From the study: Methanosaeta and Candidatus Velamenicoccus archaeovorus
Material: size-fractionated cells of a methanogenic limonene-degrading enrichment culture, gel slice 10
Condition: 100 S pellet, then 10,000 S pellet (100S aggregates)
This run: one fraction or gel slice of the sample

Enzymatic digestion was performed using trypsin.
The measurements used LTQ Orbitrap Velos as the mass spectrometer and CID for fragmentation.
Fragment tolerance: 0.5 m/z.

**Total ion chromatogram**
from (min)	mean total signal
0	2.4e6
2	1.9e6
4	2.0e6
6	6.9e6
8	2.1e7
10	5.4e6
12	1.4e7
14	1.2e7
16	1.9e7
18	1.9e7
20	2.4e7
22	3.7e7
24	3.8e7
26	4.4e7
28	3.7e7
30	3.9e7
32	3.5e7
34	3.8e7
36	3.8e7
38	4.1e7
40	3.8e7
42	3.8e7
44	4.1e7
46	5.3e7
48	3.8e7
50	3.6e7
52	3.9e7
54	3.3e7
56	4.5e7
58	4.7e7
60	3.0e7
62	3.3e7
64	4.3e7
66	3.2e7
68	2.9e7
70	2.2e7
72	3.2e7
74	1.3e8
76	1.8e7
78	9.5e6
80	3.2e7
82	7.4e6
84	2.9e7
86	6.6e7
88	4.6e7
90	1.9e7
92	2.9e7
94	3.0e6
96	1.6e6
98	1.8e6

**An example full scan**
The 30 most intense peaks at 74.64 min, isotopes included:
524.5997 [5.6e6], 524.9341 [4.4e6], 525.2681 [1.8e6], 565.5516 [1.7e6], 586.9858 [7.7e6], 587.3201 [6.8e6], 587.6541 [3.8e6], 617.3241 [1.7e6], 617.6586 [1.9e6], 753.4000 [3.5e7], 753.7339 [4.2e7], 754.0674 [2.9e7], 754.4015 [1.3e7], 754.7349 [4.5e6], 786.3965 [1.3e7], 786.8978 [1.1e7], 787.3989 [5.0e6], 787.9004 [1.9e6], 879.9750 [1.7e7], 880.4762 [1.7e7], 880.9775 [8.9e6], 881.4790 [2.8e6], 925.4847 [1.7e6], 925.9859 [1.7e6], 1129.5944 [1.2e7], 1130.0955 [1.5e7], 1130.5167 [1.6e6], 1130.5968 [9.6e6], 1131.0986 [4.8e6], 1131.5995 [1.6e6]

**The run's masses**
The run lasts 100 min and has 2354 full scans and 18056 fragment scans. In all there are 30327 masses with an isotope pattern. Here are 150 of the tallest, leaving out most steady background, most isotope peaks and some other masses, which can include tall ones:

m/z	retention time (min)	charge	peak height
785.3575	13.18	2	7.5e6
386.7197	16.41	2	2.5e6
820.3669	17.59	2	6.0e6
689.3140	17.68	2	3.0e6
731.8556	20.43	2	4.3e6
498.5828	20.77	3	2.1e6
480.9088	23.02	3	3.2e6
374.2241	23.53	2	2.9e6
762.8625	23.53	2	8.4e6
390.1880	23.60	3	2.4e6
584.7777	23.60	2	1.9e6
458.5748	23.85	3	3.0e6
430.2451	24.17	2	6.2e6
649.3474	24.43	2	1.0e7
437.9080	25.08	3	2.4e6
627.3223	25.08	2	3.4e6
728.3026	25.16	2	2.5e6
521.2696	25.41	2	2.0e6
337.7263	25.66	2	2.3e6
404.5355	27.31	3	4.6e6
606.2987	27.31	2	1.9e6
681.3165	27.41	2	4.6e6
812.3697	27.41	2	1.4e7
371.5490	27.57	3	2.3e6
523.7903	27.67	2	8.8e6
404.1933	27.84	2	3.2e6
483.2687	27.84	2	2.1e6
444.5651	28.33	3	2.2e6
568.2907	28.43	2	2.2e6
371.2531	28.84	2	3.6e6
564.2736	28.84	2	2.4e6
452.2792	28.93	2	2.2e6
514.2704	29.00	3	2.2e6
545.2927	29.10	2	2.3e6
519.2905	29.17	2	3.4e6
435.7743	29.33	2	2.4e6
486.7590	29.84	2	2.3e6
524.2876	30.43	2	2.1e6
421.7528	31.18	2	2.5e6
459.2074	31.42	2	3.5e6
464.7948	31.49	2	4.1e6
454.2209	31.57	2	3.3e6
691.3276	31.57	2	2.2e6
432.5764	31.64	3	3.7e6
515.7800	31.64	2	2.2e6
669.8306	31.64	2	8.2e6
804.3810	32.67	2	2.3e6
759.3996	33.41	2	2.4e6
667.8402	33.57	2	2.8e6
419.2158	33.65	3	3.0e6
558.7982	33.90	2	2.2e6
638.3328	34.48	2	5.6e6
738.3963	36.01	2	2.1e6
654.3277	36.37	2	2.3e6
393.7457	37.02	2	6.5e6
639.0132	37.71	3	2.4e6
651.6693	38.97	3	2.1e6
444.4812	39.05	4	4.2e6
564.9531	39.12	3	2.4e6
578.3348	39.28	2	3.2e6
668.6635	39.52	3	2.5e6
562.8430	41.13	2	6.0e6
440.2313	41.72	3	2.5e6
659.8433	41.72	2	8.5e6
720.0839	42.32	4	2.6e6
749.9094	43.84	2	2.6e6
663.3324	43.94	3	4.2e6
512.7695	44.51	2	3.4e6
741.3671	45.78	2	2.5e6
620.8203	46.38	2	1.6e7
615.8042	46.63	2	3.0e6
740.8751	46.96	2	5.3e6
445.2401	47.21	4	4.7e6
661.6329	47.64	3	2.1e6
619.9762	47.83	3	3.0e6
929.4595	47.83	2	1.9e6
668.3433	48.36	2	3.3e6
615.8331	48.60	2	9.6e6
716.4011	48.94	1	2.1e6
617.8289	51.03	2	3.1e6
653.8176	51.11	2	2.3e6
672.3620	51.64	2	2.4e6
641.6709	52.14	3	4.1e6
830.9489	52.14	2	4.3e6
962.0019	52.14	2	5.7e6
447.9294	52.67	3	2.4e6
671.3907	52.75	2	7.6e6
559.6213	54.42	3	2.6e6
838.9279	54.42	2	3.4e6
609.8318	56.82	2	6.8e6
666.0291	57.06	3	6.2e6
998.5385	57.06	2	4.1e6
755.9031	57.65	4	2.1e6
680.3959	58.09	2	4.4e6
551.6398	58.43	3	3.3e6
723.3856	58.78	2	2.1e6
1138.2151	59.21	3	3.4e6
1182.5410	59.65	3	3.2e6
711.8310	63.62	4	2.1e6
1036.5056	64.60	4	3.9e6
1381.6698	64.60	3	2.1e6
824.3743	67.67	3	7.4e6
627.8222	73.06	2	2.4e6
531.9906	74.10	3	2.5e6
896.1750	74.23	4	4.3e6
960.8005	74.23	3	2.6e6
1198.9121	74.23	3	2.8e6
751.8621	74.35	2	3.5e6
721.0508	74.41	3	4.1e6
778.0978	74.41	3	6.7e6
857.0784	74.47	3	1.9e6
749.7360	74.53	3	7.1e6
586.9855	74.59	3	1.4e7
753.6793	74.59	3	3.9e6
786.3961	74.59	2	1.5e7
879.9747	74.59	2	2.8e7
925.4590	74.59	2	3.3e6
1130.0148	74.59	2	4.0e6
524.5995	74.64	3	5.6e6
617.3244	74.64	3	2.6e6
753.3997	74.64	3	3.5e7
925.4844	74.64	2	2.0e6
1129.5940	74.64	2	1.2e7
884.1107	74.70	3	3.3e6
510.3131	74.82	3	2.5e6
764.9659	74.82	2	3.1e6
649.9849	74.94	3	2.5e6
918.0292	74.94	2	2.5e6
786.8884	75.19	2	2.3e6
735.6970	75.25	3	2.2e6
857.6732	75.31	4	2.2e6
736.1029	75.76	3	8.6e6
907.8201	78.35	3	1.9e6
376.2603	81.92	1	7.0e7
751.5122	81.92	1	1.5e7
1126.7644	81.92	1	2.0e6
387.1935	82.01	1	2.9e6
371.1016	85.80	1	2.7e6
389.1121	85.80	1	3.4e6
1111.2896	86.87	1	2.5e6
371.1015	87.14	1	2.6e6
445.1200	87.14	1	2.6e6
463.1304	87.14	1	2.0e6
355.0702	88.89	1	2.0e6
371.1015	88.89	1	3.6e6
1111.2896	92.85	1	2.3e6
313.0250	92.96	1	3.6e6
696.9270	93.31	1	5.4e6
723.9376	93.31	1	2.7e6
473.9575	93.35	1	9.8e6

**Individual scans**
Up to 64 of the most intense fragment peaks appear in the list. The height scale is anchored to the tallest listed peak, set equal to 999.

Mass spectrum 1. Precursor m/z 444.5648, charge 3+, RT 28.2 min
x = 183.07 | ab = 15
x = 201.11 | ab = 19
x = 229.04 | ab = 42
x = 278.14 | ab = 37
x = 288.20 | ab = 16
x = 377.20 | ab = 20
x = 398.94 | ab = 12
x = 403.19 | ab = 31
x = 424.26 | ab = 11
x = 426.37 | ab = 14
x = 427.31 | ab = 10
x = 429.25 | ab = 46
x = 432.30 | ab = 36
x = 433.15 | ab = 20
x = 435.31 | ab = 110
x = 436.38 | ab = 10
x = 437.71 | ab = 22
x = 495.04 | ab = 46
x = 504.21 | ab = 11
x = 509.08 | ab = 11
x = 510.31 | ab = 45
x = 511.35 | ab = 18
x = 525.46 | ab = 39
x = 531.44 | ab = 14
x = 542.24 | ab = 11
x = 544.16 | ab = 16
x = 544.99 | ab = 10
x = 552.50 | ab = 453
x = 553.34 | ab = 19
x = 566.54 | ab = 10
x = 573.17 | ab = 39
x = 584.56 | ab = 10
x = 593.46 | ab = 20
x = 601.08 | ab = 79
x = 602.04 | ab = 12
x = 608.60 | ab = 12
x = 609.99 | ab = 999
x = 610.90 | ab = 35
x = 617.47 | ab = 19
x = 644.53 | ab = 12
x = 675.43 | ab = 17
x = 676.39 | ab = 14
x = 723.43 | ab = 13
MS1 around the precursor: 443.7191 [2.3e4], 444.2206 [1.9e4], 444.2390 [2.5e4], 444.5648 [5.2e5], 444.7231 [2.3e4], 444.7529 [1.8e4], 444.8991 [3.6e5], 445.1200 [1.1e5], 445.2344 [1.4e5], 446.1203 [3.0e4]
Possible identities: {"IDDNTRIEIDK": "99%"}
Ion assignments: 609.99: y10^2 | 552.50: y9^2 | 495.04: y8^2 | 229.04: b2 | 437.71: y7^2 | 593.46: b10^2

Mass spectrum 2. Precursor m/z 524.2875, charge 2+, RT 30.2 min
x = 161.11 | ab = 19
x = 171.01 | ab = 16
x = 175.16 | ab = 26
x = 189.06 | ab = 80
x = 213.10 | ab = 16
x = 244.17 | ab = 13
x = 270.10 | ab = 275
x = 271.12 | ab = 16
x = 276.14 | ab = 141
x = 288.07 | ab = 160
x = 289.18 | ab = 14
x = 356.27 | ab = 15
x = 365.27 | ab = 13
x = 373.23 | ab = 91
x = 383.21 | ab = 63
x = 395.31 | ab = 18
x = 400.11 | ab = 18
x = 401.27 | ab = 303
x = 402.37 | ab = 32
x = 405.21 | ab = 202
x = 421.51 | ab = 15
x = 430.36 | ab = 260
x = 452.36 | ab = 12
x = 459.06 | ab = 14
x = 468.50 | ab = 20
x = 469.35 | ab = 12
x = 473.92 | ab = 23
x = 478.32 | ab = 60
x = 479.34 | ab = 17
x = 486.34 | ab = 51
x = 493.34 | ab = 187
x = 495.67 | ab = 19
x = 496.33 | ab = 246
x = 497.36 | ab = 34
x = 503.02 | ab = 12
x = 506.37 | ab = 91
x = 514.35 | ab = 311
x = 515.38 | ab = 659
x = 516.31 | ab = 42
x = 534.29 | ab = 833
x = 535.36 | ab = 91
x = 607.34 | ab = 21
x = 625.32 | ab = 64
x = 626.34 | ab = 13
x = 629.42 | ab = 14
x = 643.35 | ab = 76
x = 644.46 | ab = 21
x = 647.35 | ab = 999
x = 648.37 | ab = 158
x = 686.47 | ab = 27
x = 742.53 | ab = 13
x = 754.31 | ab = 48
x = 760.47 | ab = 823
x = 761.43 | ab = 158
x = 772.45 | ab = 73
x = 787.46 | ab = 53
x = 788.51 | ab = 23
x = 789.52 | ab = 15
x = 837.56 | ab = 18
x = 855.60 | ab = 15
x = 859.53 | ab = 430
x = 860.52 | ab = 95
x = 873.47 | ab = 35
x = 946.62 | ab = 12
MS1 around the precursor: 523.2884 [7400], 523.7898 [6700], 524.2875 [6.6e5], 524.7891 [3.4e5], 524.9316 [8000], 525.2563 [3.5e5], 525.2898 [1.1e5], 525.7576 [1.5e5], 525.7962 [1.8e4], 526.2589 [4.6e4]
Possible identities: {"TSVLLEETR": "99%"}
Ion assignments: 647.35: y5 | 534.29: y4 | 760.47: y6 | 515.38: prec-18^2 | 859.53: y7 | 514.35: b5 | 401.27: b4 | 270.10: b3-18 | 430.36: y7^2 | 496.33: b5-18 | 405.21: y3 | 288.07: b3 | 761.43: y6+i | 648.37: y5+i | 276.14: y2 | 860.52: y7+i | 373.23: a4 | 535.36: y4+i | 189.06: b2 | 643.35: b6 | 772.45: b7 | 625.32: b6-18 | 383.21: b4-18 | 486.34: a5 | 754.31: b7-18 | 873.47: b8 | 402.37: b4+i | 175.16: y1 | 473.92: y8^2 | 644.46: b6+i | 626.34: b6-18+i

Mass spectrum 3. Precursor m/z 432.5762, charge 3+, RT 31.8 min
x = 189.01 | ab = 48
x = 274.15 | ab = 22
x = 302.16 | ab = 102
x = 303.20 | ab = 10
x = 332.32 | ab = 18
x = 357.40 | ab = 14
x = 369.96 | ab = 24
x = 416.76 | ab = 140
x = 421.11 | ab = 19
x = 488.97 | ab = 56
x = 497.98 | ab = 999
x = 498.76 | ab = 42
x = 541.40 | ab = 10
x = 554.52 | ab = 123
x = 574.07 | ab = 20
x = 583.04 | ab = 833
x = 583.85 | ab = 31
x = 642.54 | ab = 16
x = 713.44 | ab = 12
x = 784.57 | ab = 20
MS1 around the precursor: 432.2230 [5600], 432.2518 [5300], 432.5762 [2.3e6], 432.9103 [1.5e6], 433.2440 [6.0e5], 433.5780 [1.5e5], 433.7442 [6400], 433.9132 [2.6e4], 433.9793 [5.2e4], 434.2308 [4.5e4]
Possible identities: {"MGIPIAATAHSVK": "99%"}
Ion assignments: 497.98: y10^2 | 583.04: y12^2 | 554.52: y11^2 | 302.16: b3 | 488.97: y10-18^2 | 189.01: b2 | 274.15: a3 | 713.44: y7

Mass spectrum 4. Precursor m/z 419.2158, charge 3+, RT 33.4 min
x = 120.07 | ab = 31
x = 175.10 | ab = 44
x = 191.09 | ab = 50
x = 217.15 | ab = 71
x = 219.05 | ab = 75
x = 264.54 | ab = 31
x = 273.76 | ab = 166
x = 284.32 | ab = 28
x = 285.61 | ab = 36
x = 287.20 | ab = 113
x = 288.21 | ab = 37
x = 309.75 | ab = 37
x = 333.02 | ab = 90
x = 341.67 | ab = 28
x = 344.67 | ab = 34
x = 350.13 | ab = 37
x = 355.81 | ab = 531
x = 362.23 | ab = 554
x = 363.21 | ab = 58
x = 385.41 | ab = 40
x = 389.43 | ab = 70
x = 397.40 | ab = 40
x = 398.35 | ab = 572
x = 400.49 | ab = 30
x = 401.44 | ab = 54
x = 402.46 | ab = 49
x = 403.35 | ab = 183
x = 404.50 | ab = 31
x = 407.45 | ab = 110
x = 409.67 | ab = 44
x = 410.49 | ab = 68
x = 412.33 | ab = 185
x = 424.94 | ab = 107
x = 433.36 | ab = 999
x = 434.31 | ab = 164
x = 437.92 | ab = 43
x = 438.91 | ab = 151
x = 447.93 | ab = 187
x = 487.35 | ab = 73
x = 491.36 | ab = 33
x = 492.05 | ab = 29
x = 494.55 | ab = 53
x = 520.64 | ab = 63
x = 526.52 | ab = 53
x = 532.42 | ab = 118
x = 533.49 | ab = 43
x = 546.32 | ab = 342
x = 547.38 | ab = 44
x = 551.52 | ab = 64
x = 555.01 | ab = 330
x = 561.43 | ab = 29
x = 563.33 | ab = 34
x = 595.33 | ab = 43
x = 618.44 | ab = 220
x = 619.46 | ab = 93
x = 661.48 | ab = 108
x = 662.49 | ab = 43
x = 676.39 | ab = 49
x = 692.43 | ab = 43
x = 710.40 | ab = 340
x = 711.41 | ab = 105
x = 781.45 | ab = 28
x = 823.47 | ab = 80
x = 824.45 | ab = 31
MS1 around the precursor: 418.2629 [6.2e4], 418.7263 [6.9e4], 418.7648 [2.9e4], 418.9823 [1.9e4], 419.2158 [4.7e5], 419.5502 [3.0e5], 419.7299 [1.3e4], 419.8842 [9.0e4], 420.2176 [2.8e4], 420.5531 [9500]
Possible identities: {"FGKDFDLASQK": "99%"}
Ion assignments: 433.36: y4 | 362.23: y3 | 355.81: b6^2 | 546.32: y5 | 710.40: b6 | 555.01: y10^2 | 447.93: b8^2 | 412.33: b7^2 | 403.35: b7-18^2 | 273.76: y5^2 | 434.31: y4+i | 438.91: b8-18^2 | 661.48: y6 | 711.41: b6+i | 333.02: b3 | 823.47: b7 | 363.21: y3+i | 526.52: y9^2 | 547.38: y5+i | 595.33: b5 | 662.49: y6+i | 491.36: b9^2 | 824.45: b7+i

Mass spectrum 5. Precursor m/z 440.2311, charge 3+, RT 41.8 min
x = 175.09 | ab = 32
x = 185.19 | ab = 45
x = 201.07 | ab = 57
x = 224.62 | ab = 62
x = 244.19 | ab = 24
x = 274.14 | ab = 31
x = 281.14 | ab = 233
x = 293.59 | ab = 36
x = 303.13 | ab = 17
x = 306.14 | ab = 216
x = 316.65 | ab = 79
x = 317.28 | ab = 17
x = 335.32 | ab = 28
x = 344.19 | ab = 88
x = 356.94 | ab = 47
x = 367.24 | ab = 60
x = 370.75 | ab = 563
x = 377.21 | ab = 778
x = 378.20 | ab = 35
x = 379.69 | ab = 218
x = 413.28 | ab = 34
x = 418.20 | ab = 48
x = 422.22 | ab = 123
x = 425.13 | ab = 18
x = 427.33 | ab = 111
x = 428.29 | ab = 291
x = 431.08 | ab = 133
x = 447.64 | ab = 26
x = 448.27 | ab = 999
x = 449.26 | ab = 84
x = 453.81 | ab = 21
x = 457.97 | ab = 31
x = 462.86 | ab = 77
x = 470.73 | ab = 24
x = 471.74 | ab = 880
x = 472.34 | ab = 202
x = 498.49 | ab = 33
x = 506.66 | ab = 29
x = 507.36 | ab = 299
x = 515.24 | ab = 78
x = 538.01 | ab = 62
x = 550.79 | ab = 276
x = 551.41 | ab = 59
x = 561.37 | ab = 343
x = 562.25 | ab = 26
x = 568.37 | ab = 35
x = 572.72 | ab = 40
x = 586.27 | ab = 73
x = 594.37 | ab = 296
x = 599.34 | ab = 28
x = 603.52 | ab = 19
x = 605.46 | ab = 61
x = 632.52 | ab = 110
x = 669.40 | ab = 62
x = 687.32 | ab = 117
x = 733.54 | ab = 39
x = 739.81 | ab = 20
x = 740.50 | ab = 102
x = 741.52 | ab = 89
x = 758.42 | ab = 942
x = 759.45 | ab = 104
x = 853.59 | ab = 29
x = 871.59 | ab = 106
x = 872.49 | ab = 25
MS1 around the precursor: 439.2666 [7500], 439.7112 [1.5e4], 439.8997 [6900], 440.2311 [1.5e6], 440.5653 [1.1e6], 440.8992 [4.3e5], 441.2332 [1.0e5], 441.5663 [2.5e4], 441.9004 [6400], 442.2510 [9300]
Possible identities: {"LSANEATAIAAMR": "99%"}
Ion assignments: 448.27: y4 | 758.42: b8 | 471.74: b10^2 | 377.21: y3 | 370.75: b8-18^2 | 561.37: y5 | 507.36: b11^2 | 594.37: y12-18^2 | 550.79: y11-18^2 | 281.14: y5^2 | 379.69: b8^2 | 306.14: y2 | 687.32: b7 | 427.33: b9-18^2 | 632.52: y6 | 871.59: b9 | 759.45: b8+i | 344.19: b7^2 | 449.26: y4+i | 316.65: y6^2 | 515.24: b5 | 586.27: b6 | 224.62: y4^2 | 669.40: b7-18 | 367.24: y7^2 | 201.07: b2 | 733.54: y7 | 378.20: y3+i | 175.09: y1 | 562.25: y5+i | 872.49: b9+i | 244.19: a3

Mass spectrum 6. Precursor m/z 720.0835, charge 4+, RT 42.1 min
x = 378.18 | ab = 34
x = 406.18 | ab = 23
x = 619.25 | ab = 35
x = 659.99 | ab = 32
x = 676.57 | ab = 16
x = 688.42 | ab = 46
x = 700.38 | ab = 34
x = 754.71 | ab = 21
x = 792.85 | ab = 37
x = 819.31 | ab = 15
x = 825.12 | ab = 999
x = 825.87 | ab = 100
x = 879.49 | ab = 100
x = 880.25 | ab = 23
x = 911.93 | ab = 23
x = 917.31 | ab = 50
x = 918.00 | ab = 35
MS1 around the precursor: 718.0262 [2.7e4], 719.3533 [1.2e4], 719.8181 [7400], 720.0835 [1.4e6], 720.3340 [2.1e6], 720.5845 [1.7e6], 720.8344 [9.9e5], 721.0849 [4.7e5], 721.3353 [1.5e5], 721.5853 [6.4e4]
Possible identities: {"GANYPNYAMNVGHQGEYAGITSAAHAGR": "90%"}
Ion assignments: 825.12: y24^3 | 879.49: y25^3 | 917.31: y26^3 | 378.18: a4 | 406.18: b4

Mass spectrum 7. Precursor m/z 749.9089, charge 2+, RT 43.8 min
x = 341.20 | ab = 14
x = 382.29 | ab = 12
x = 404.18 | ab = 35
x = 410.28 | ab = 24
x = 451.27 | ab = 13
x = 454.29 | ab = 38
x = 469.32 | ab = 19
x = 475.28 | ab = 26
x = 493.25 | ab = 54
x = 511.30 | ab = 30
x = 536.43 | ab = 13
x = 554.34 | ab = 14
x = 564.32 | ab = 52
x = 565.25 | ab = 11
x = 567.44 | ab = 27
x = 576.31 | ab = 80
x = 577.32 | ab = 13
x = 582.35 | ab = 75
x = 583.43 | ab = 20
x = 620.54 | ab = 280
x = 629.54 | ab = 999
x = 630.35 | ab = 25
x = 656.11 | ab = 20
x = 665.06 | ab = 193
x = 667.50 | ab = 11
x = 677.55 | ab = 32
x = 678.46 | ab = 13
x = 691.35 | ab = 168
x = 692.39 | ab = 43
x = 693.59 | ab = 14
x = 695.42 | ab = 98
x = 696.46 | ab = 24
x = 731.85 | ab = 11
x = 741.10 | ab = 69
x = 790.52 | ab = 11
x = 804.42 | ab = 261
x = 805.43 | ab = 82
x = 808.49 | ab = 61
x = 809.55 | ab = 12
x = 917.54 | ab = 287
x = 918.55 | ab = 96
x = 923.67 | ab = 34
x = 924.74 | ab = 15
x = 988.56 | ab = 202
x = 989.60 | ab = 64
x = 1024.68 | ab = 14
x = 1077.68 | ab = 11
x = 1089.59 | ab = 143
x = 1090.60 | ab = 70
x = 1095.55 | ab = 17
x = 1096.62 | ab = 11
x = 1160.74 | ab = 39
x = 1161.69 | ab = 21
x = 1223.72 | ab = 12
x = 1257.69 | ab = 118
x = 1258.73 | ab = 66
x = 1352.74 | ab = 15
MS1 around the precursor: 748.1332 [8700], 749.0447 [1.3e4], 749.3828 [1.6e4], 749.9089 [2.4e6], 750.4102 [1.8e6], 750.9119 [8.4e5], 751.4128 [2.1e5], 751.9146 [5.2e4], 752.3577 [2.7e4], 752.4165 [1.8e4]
Possible identities: {"IGAPATAIIDTAGAEK": "99%"}
Ion assignments: 629.54: y13^2 | 917.54: y9 | 620.54: y13-18^2 | 804.42: y8 | 988.56: y10 | 665.06: y14^2 | 691.35: y7 | 1089.59: y11 | 1257.69: y13 | 695.42: b8 | 918.55: y9+i | 805.43: y8+i | 576.31: y6 | 582.35: b7 | 1090.60: y11+i | 741.10: prec-18^2 | 1258.73: y13+i | 989.60: y10+i | 808.49: b9 | 493.25: b6-18 | 564.32: b7-18 | 692.39: y7+i | 1160.74: y12 | 404.18: y4 | 923.67: b10 | 677.55: b8-18 | 511.30: b6 | 475.28: y5 | 696.46: b8+i | 410.28: b5 | 1161.69: y12+i | 583.43: b7+i | 1352.74: b15 | 924.74: b10+i | 577.32: y6+i | 678.46: b8-18+i | 809.55: b9+i | 1223.72: b14 | 565.25: b7-18+i | 790.52: b9-18

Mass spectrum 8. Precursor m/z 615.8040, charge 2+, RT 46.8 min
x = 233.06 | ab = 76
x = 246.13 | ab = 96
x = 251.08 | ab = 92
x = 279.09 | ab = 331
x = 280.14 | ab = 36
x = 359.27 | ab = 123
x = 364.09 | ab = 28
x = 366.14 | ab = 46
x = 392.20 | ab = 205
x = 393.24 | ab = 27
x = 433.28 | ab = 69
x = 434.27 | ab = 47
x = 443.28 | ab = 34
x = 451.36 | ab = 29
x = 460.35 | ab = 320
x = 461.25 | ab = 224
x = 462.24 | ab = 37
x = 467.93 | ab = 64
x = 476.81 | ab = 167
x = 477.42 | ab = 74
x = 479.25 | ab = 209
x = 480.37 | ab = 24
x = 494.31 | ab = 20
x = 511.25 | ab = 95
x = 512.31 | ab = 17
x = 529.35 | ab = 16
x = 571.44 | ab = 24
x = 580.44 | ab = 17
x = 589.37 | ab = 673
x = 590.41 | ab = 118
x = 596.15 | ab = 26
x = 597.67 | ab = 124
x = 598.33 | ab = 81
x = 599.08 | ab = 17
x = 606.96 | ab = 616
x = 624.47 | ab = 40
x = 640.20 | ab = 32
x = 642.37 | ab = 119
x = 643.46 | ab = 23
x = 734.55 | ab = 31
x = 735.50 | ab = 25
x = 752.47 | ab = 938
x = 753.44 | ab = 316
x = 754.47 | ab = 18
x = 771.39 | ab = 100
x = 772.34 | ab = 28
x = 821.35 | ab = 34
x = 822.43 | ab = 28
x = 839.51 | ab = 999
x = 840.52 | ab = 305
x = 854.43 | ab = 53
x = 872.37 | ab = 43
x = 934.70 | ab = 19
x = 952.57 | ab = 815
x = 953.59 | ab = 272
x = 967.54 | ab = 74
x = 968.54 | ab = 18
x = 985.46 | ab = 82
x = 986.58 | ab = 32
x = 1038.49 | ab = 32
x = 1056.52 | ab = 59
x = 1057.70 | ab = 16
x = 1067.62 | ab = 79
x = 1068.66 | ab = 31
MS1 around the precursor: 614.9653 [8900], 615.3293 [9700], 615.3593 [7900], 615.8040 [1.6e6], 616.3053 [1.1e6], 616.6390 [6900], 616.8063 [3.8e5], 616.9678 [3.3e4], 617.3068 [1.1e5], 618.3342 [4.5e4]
Possible identities: {"YDLSYETLAR": "99%"}
Ion assignments: 839.51: y7 | 752.47: y6 | 952.57: y8 | 589.37: y5 | 606.96: prec-18^2 | 279.09: b2 | 460.35: y4 | 753.44: y6+i | 840.52: y7+i | 953.59: y8+i | 479.25: b4 | 392.20: b3 | 476.81: y8^2 | 359.27: y3 | 642.37: b5 | 590.41: y5+i | 771.39: b6 | 246.13: y2 | 251.08: a2 | 985.46: b8 | 1067.62: y9 | 967.54: b8-18 | 1056.52: b9 | 854.43: b7-18 | 872.37: b7 | 443.28: y4-17 | 1038.49: b9-18 | 986.58: b8+i | 1068.66: y9+i | 451.36: a4 | 772.34: b6+i | 393.24: b3+i | 480.37: b4+i | 571.44: y5-18 | 643.46: b5+i | 968.54: b8-18+i | 1057.70: b9+i

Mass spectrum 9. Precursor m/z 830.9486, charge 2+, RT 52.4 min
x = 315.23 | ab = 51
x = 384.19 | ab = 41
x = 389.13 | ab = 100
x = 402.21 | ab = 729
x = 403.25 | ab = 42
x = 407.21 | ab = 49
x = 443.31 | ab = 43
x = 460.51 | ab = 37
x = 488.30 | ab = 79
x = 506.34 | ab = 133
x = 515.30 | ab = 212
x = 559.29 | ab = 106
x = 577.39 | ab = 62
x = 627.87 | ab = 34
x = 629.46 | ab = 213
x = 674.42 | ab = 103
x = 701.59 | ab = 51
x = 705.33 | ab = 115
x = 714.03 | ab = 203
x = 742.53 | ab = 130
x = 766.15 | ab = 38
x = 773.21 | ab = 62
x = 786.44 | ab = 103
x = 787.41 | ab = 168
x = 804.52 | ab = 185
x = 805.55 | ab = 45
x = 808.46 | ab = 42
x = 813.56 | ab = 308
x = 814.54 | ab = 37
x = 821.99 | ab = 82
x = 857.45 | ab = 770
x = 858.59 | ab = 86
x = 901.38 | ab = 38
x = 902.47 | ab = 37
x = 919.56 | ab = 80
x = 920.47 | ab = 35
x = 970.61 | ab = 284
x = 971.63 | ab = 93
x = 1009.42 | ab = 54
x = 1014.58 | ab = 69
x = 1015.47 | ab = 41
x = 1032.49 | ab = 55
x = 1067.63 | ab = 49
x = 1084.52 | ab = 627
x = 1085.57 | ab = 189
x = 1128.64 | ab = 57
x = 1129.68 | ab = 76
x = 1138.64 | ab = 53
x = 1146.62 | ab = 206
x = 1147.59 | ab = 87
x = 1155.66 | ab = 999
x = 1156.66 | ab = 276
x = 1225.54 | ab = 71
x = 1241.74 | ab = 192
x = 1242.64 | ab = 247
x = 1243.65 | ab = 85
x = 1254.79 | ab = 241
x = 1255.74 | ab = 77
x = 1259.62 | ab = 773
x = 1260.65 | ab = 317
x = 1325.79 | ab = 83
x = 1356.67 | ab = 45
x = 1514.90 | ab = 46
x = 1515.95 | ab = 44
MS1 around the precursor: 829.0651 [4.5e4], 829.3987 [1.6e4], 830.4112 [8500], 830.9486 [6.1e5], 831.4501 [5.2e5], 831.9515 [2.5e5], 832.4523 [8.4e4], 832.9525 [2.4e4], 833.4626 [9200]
Possible identities: {"YATAVANLDLNLPSAK": "99%"}
Ion assignments: 1155.66: y11 | 1259.62: b12 | 857.45: y8 | 402.21: y4 | 1084.52: y10 | 1260.65: b12+i | 970.61: y9 | 1156.66: y11+i | 1242.64: b12-17 | 1254.79: y12 | 629.46: y6 | 515.30: y5 | 1146.62: b11 | 714.03: y14^2 | 1241.74: b12-18 | 1085.57: y10+i | 804.52: b8 | 787.41: b8-17 | 506.34: b5 | 742.53: y7 | 559.29: b6-18 | 786.44: b8-18 | 674.42: b7-17 | 389.13: b4-18 | 971.63: y9+i | 1147.59: b11+i | 858.59: y8+i | 1243.65: b12-17+i | 1325.79: y13 | 821.99: prec-18^2 | 919.56: b9 | 488.30: b5-18 | 1255.74: y12+i | 1129.68: b11-17 | 1014.58: b10-18 | 577.39: b6 | 1128.64: b11-18 | 1032.49: b10 | 1138.64: y11-17 | 407.21: b4 | 1067.63: y10-17 | 1514.90: b15 | 805.55: b8+i | 1356.67: b13 | 1515.95: b15+i | 403.25: y4+i | 384.19: y4-18 | 901.38: b9-18 | 920.47: b9+i | 627.87: y12^2

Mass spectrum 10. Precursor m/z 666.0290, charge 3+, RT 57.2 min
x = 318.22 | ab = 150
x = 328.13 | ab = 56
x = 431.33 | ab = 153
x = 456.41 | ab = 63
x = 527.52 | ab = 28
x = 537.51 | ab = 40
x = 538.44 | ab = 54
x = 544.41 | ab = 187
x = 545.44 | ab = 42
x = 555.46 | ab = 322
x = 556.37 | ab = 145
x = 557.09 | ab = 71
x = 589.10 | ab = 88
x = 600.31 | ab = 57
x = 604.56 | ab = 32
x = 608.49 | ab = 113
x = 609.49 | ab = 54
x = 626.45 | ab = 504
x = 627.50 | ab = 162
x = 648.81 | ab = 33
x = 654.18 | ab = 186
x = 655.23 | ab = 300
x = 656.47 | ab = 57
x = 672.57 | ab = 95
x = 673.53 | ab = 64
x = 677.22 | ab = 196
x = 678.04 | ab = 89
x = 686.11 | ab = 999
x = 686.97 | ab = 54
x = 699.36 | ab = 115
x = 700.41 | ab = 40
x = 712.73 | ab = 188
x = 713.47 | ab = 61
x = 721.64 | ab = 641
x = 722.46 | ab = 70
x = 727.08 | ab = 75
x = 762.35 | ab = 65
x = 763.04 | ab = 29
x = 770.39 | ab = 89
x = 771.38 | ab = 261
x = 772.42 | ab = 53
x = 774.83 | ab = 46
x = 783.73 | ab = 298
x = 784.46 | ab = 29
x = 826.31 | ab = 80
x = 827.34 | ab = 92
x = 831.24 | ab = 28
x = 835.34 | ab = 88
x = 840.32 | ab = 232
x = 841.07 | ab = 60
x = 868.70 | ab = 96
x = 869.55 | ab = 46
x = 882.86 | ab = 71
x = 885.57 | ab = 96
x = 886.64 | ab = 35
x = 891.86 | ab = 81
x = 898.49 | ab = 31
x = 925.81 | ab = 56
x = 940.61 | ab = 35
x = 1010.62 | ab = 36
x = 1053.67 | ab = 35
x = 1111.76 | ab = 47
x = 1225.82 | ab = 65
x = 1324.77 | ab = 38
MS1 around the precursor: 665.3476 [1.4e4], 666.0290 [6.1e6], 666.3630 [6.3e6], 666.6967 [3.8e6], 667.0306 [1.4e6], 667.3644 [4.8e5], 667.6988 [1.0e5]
Possible identities: {"TLLQVAPGDDTNVQILGGGK": "99%"}
Ion assignments: 686.11: y14^2 | 721.64: y15^2 | 626.45: b6 | 555.46: b5 | 783.73: b15^2 | 771.38: y8 or y16^2 | 840.32: b16^2 | 544.41: y6 | 654.18: b13-18^2 | 627.50: b6+i | 431.33: y5 | 318.22: y4 | 608.49: b6-18 | 868.70: b17^2 | 885.57: y9 | 672.57: y7 | 835.34: y17^2 | 891.86: y18^2 | 727.08: b14^2 | 456.41: b4 | 328.13: b3 | 538.44: b5-17 | 1111.76: b11 | 545.44: y6+i | 1324.77: b13 | 1010.62: b10 | 886.64: y9+i

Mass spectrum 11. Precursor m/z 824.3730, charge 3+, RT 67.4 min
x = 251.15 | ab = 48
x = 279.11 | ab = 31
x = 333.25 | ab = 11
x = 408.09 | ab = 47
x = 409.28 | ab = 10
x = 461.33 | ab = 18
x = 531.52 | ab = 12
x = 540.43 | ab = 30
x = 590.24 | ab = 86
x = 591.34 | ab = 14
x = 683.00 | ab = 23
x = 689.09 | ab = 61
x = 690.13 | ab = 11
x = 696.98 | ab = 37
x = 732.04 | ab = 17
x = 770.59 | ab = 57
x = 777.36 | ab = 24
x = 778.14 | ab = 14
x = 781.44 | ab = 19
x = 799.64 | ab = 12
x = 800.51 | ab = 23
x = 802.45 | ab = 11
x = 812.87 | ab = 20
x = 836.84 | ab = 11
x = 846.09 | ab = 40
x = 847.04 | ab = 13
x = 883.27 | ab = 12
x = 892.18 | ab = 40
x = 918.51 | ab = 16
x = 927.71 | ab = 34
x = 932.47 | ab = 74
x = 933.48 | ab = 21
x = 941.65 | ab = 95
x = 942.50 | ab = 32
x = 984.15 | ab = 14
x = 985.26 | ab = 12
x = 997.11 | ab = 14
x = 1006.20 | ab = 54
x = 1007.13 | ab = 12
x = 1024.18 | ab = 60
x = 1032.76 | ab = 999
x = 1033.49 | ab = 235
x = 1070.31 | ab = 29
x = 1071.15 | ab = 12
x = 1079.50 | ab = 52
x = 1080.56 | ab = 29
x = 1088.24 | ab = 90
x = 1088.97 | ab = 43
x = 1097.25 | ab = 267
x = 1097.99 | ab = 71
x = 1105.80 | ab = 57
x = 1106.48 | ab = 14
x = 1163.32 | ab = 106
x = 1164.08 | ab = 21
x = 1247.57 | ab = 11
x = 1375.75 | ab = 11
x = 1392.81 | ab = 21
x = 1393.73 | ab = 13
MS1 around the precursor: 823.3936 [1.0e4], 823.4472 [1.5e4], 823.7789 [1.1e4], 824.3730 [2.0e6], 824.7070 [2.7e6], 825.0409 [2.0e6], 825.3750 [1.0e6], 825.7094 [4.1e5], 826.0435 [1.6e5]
Possible identities: {"DYEPLYHPDYVFDQVEQADK": "99%"}
Ion assignments: 1032.76: y17^2 | 1097.25: y18^2 | 1163.32: b19^2 | 941.65: b15^2 | 1088.24: y18-18^2 | 590.24: y5 | 932.47: y8 | 770.59: b12^2 | 1006.20: b16^2 | 1079.50: y9 | 251.15: a2 | 408.09: b3 | 846.09: y14^2 | 696.98: b11^2 | 927.71: y15^2 | 279.11: b2 | 540.43: y9^2 | 1080.56: y9+i | 777.36: y13^2 | 933.48: y8+i | 591.34: y5+i | 409.28: b3+i

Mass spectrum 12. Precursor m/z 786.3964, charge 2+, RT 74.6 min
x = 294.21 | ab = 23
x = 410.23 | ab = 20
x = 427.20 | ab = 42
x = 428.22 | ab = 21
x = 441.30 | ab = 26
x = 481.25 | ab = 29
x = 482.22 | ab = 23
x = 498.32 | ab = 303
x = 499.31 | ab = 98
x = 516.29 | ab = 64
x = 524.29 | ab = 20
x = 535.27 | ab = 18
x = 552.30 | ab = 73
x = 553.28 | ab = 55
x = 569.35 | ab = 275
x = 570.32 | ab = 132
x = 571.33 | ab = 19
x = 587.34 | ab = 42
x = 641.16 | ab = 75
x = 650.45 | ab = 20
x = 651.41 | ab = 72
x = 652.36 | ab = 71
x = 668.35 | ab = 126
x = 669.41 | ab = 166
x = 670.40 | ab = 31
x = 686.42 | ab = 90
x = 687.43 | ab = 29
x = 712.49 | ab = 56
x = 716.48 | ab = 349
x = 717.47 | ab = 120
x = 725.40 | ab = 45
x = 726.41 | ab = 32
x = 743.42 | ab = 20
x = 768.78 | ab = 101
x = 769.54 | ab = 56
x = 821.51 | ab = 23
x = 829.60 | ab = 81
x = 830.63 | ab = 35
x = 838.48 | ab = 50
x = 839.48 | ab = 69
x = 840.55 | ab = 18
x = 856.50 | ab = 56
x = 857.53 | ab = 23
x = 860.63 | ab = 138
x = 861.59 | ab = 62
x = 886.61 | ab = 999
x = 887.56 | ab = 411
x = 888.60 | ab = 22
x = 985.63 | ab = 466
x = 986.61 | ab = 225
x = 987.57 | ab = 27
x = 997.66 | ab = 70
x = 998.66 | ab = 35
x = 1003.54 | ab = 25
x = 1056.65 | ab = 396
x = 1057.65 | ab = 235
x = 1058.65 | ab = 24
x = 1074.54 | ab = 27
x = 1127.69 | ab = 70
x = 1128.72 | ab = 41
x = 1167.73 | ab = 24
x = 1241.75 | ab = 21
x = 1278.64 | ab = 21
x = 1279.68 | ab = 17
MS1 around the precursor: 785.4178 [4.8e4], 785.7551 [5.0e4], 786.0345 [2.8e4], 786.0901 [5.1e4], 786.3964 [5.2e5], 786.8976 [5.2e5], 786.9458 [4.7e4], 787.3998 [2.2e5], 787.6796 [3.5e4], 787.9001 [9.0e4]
Possible identities: {"ESNNAAVGIFAGFFK": "99%"}
Ion assignments: 886.61: y8 | 985.63: y9 | 887.56: y8+i | 1056.65: y10 | 716.48: y6 | 498.32: y4 | 569.35: y5 or b6-18 | 1057.65: y10+i | 986.61: y9+i | 669.41: b7-17 | 668.35: b7-18 | 717.47: y6+i | 686.42: b7 | 829.60: y7 | 552.30: y5-17 | 1127.69: y11 | 839.48: b9-17 | 516.29: b5 | 856.50: b9 | 838.48: b9-18 | 725.40: b8-18 | 427.20: b4-18 | 587.34: b6 | 1128.72: y11+i | 830.63: y7+i | 670.40: b7-17+i | 687.43: b7+i | 481.25: y4-17 | 1074.54: b11 | 441.30: y3 | 1003.54: b10 | 294.21: y2 | 857.53: b9+i | 1278.64: b13 | 1241.75: y12 | 743.42: b8 | 840.55: b9-17+i | 1279.68: b13+i

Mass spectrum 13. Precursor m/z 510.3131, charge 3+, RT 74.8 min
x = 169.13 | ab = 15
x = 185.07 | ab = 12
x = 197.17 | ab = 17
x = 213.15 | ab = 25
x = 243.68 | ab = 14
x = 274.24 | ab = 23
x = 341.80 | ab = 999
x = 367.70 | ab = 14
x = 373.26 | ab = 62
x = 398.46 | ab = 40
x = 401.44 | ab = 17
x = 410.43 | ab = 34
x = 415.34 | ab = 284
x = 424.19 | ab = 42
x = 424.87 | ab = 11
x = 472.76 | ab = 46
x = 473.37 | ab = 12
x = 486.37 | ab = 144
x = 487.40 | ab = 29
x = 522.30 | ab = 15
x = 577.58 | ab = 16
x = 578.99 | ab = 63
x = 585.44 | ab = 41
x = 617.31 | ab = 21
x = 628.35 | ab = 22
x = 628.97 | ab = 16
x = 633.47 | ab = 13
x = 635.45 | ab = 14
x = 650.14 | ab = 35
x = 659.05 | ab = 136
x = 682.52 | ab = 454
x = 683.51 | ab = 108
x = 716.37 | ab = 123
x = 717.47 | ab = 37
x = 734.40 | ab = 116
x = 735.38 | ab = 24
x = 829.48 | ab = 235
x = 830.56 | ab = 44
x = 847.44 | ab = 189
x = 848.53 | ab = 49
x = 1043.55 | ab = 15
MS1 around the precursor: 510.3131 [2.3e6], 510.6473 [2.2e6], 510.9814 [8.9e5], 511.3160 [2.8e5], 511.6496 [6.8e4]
Possible identities: {"VLYWATIPVLVVR": "99%"}
Ion assignments: 341.80: y6^2 | 682.52: y6 | 415.34: b7-18^2 | 829.48: b7-18 | 847.44: b7 | 486.37: y4 | 659.05: y11^2 | 716.37: b6-18 | 734.40: b6 | 683.51: y6+i | 578.99: b10^2 | 373.26: y3 | 848.53: b7+i | 472.76: b8^2 | 830.56: b7-18+i | 424.19: b7^2 | 585.44: y5 | 398.46: y7^2 | 717.47: b6-18+i | 650.14: y11-18^2 | 487.40: y4+i | 213.15: b2 | 735.38: b6+i | 274.24: y2 | 628.35: b11^2

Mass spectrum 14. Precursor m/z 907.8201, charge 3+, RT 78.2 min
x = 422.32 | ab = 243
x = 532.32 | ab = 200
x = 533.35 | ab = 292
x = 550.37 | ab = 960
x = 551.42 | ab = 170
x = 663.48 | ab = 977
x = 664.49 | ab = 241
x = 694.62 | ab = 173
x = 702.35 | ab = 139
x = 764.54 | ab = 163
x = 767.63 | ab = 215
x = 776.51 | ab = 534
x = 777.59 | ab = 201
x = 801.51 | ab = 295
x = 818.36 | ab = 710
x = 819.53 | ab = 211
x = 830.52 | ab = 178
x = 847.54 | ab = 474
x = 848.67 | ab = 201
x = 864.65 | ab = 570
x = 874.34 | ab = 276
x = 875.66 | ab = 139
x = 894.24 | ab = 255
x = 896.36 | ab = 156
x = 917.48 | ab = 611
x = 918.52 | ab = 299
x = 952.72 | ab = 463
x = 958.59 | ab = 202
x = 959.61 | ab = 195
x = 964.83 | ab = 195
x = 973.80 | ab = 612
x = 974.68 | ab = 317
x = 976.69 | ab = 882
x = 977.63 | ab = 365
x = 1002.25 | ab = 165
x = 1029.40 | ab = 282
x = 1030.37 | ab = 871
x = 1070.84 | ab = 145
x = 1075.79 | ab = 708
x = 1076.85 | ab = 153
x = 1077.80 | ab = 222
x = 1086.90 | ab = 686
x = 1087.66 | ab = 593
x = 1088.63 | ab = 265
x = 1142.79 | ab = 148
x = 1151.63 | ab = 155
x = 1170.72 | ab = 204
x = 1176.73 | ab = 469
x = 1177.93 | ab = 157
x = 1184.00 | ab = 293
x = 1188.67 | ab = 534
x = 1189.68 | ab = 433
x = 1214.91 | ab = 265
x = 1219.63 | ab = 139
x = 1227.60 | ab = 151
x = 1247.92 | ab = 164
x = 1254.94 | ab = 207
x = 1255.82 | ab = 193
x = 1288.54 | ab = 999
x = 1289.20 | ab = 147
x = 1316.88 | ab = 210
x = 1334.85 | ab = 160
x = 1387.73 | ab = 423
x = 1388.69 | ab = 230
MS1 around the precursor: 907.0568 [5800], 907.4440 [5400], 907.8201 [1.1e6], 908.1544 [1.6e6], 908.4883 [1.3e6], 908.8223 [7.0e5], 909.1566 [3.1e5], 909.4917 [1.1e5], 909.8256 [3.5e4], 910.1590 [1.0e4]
Possible identities: {"VNAASEFVVGLTGAASATVEALIQQFK": "99%"}
Ion assignments: 1288.54: b26^2 | 663.48: y5 | 550.37: y4 | 976.69: y8 | 1030.37: b22^2 | 818.36: y16^2 or b8 | 1075.79: y21^2 or y9 | 1086.90: b23^2 | 973.80: b21^2 | 917.48: b9 | 864.65: b19-18^2 | 776.51: y6 | 1188.67: b12 | 847.54: y7 | 1176.73: y10 | 952.72: y19^2 | 1189.68: b12+i | 1387.73: b15 | 977.63: y8+i | 918.52: b9+i | 801.51: b8-17 | 1184.00: y23^2 | 533.35: y4-17 | 1214.91: b25^2 | 894.24: y18-18^2 | 422.32: y3 | 664.49: y5+i | 1388.69: b15+i | 1077.80: b23-18^2 | 767.63: y15^2 | 1316.88: b14 or y12-18 | 1254.94: y25^2 | 1170.72: b12-18 | 958.59: y8-18 | 777.59: y6+i | 848.67: y7+i | 532.32: y4-18 | 830.52: y7-17 | 694.62: b15^2 or y13-18^2 | 551.42: y4+i | 1002.25: y20^2 | 764.54: b17-18^2 | 1334.85: y12 | 1177.93: y10+i | 702.35: b7-17

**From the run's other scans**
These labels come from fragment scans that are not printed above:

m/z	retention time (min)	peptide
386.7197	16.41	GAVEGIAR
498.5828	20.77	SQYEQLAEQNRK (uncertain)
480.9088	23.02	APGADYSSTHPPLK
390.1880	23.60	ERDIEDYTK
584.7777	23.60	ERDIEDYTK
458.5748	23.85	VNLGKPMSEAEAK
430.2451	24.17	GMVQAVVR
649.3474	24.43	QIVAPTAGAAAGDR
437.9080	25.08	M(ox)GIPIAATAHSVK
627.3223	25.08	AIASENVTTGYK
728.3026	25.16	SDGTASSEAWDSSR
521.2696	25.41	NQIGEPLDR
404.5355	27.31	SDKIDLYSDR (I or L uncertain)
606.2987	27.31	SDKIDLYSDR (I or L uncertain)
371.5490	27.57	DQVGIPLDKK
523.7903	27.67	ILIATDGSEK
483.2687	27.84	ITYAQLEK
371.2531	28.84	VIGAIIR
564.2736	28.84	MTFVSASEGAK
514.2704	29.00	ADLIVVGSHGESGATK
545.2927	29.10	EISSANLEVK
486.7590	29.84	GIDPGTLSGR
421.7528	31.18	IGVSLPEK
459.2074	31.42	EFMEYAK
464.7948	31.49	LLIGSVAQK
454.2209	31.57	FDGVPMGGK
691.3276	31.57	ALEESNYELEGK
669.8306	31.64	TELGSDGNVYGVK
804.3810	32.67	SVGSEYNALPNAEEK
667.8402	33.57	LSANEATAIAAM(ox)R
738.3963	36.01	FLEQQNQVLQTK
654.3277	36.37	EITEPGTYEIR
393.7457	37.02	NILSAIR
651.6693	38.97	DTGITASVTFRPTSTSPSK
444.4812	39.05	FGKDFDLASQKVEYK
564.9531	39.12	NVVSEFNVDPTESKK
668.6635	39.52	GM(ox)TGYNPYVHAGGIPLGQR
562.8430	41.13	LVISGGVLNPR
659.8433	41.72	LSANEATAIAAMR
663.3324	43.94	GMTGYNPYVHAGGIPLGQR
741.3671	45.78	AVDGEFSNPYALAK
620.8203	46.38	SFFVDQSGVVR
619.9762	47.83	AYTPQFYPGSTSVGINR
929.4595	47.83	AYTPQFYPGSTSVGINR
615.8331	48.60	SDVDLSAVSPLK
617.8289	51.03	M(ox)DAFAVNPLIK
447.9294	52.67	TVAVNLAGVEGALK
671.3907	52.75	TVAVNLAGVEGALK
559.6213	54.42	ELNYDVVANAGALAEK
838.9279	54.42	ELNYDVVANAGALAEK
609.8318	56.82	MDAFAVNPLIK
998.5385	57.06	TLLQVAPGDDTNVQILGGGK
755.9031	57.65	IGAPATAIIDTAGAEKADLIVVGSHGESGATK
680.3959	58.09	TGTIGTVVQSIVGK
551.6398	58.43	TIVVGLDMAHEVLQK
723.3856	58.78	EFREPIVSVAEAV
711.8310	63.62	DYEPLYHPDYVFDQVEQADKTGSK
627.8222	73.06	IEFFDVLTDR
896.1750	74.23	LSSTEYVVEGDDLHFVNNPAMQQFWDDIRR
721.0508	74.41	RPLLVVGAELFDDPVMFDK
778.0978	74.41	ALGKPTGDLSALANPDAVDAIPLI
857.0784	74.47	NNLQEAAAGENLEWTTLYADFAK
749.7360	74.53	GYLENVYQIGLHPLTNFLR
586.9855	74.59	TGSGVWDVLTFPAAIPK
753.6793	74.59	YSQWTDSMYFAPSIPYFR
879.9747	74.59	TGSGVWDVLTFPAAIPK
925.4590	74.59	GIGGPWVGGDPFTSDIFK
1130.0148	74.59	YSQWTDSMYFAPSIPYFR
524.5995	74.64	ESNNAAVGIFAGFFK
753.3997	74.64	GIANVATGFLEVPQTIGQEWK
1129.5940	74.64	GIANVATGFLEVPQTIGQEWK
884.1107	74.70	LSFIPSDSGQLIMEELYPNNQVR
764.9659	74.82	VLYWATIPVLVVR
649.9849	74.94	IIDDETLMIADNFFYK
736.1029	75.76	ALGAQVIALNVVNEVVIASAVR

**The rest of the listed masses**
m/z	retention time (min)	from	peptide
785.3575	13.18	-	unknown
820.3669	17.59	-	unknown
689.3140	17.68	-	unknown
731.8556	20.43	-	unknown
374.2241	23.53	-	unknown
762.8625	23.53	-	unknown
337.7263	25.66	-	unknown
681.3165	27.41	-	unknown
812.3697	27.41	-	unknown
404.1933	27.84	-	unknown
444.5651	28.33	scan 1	IDDNTRIEIDK
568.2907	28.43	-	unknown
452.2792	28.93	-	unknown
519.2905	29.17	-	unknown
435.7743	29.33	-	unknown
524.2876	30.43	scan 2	TSVLLEETR
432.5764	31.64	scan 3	MGIPIAATAHSVK
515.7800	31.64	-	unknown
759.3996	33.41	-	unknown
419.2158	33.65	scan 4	FGKDFDLASQK
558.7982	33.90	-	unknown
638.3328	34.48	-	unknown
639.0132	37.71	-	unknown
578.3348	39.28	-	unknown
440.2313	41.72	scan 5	LSANEATAIAAMR
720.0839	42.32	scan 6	GANYPNYAMNVGHQGEYAGITSAAHAGR
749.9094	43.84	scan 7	IGAPATAIIDTAGAEK
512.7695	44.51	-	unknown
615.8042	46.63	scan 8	YDLSYETLAR
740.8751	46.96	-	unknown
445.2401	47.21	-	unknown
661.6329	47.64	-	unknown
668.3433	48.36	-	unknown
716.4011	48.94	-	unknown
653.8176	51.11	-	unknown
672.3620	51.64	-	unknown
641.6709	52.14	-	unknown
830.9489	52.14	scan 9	YATAVANLDLNLPSAK
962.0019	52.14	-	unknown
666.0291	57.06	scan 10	TLLQVAPGDDTNVQILGGGK
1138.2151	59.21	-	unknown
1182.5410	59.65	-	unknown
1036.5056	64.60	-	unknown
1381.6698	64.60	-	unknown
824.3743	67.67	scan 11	DYEPLYHPDYVFDQVEQADK
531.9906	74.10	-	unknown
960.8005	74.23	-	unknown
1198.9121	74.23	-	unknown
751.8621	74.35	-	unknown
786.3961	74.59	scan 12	ESNNAAVGIFAGFFK
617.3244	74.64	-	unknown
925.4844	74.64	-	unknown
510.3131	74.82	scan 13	VLYWATIPVLVVR
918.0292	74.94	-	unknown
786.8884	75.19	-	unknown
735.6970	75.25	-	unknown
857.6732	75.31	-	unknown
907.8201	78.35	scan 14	VNAASEFVVGLTGAASATVEALIQQFK
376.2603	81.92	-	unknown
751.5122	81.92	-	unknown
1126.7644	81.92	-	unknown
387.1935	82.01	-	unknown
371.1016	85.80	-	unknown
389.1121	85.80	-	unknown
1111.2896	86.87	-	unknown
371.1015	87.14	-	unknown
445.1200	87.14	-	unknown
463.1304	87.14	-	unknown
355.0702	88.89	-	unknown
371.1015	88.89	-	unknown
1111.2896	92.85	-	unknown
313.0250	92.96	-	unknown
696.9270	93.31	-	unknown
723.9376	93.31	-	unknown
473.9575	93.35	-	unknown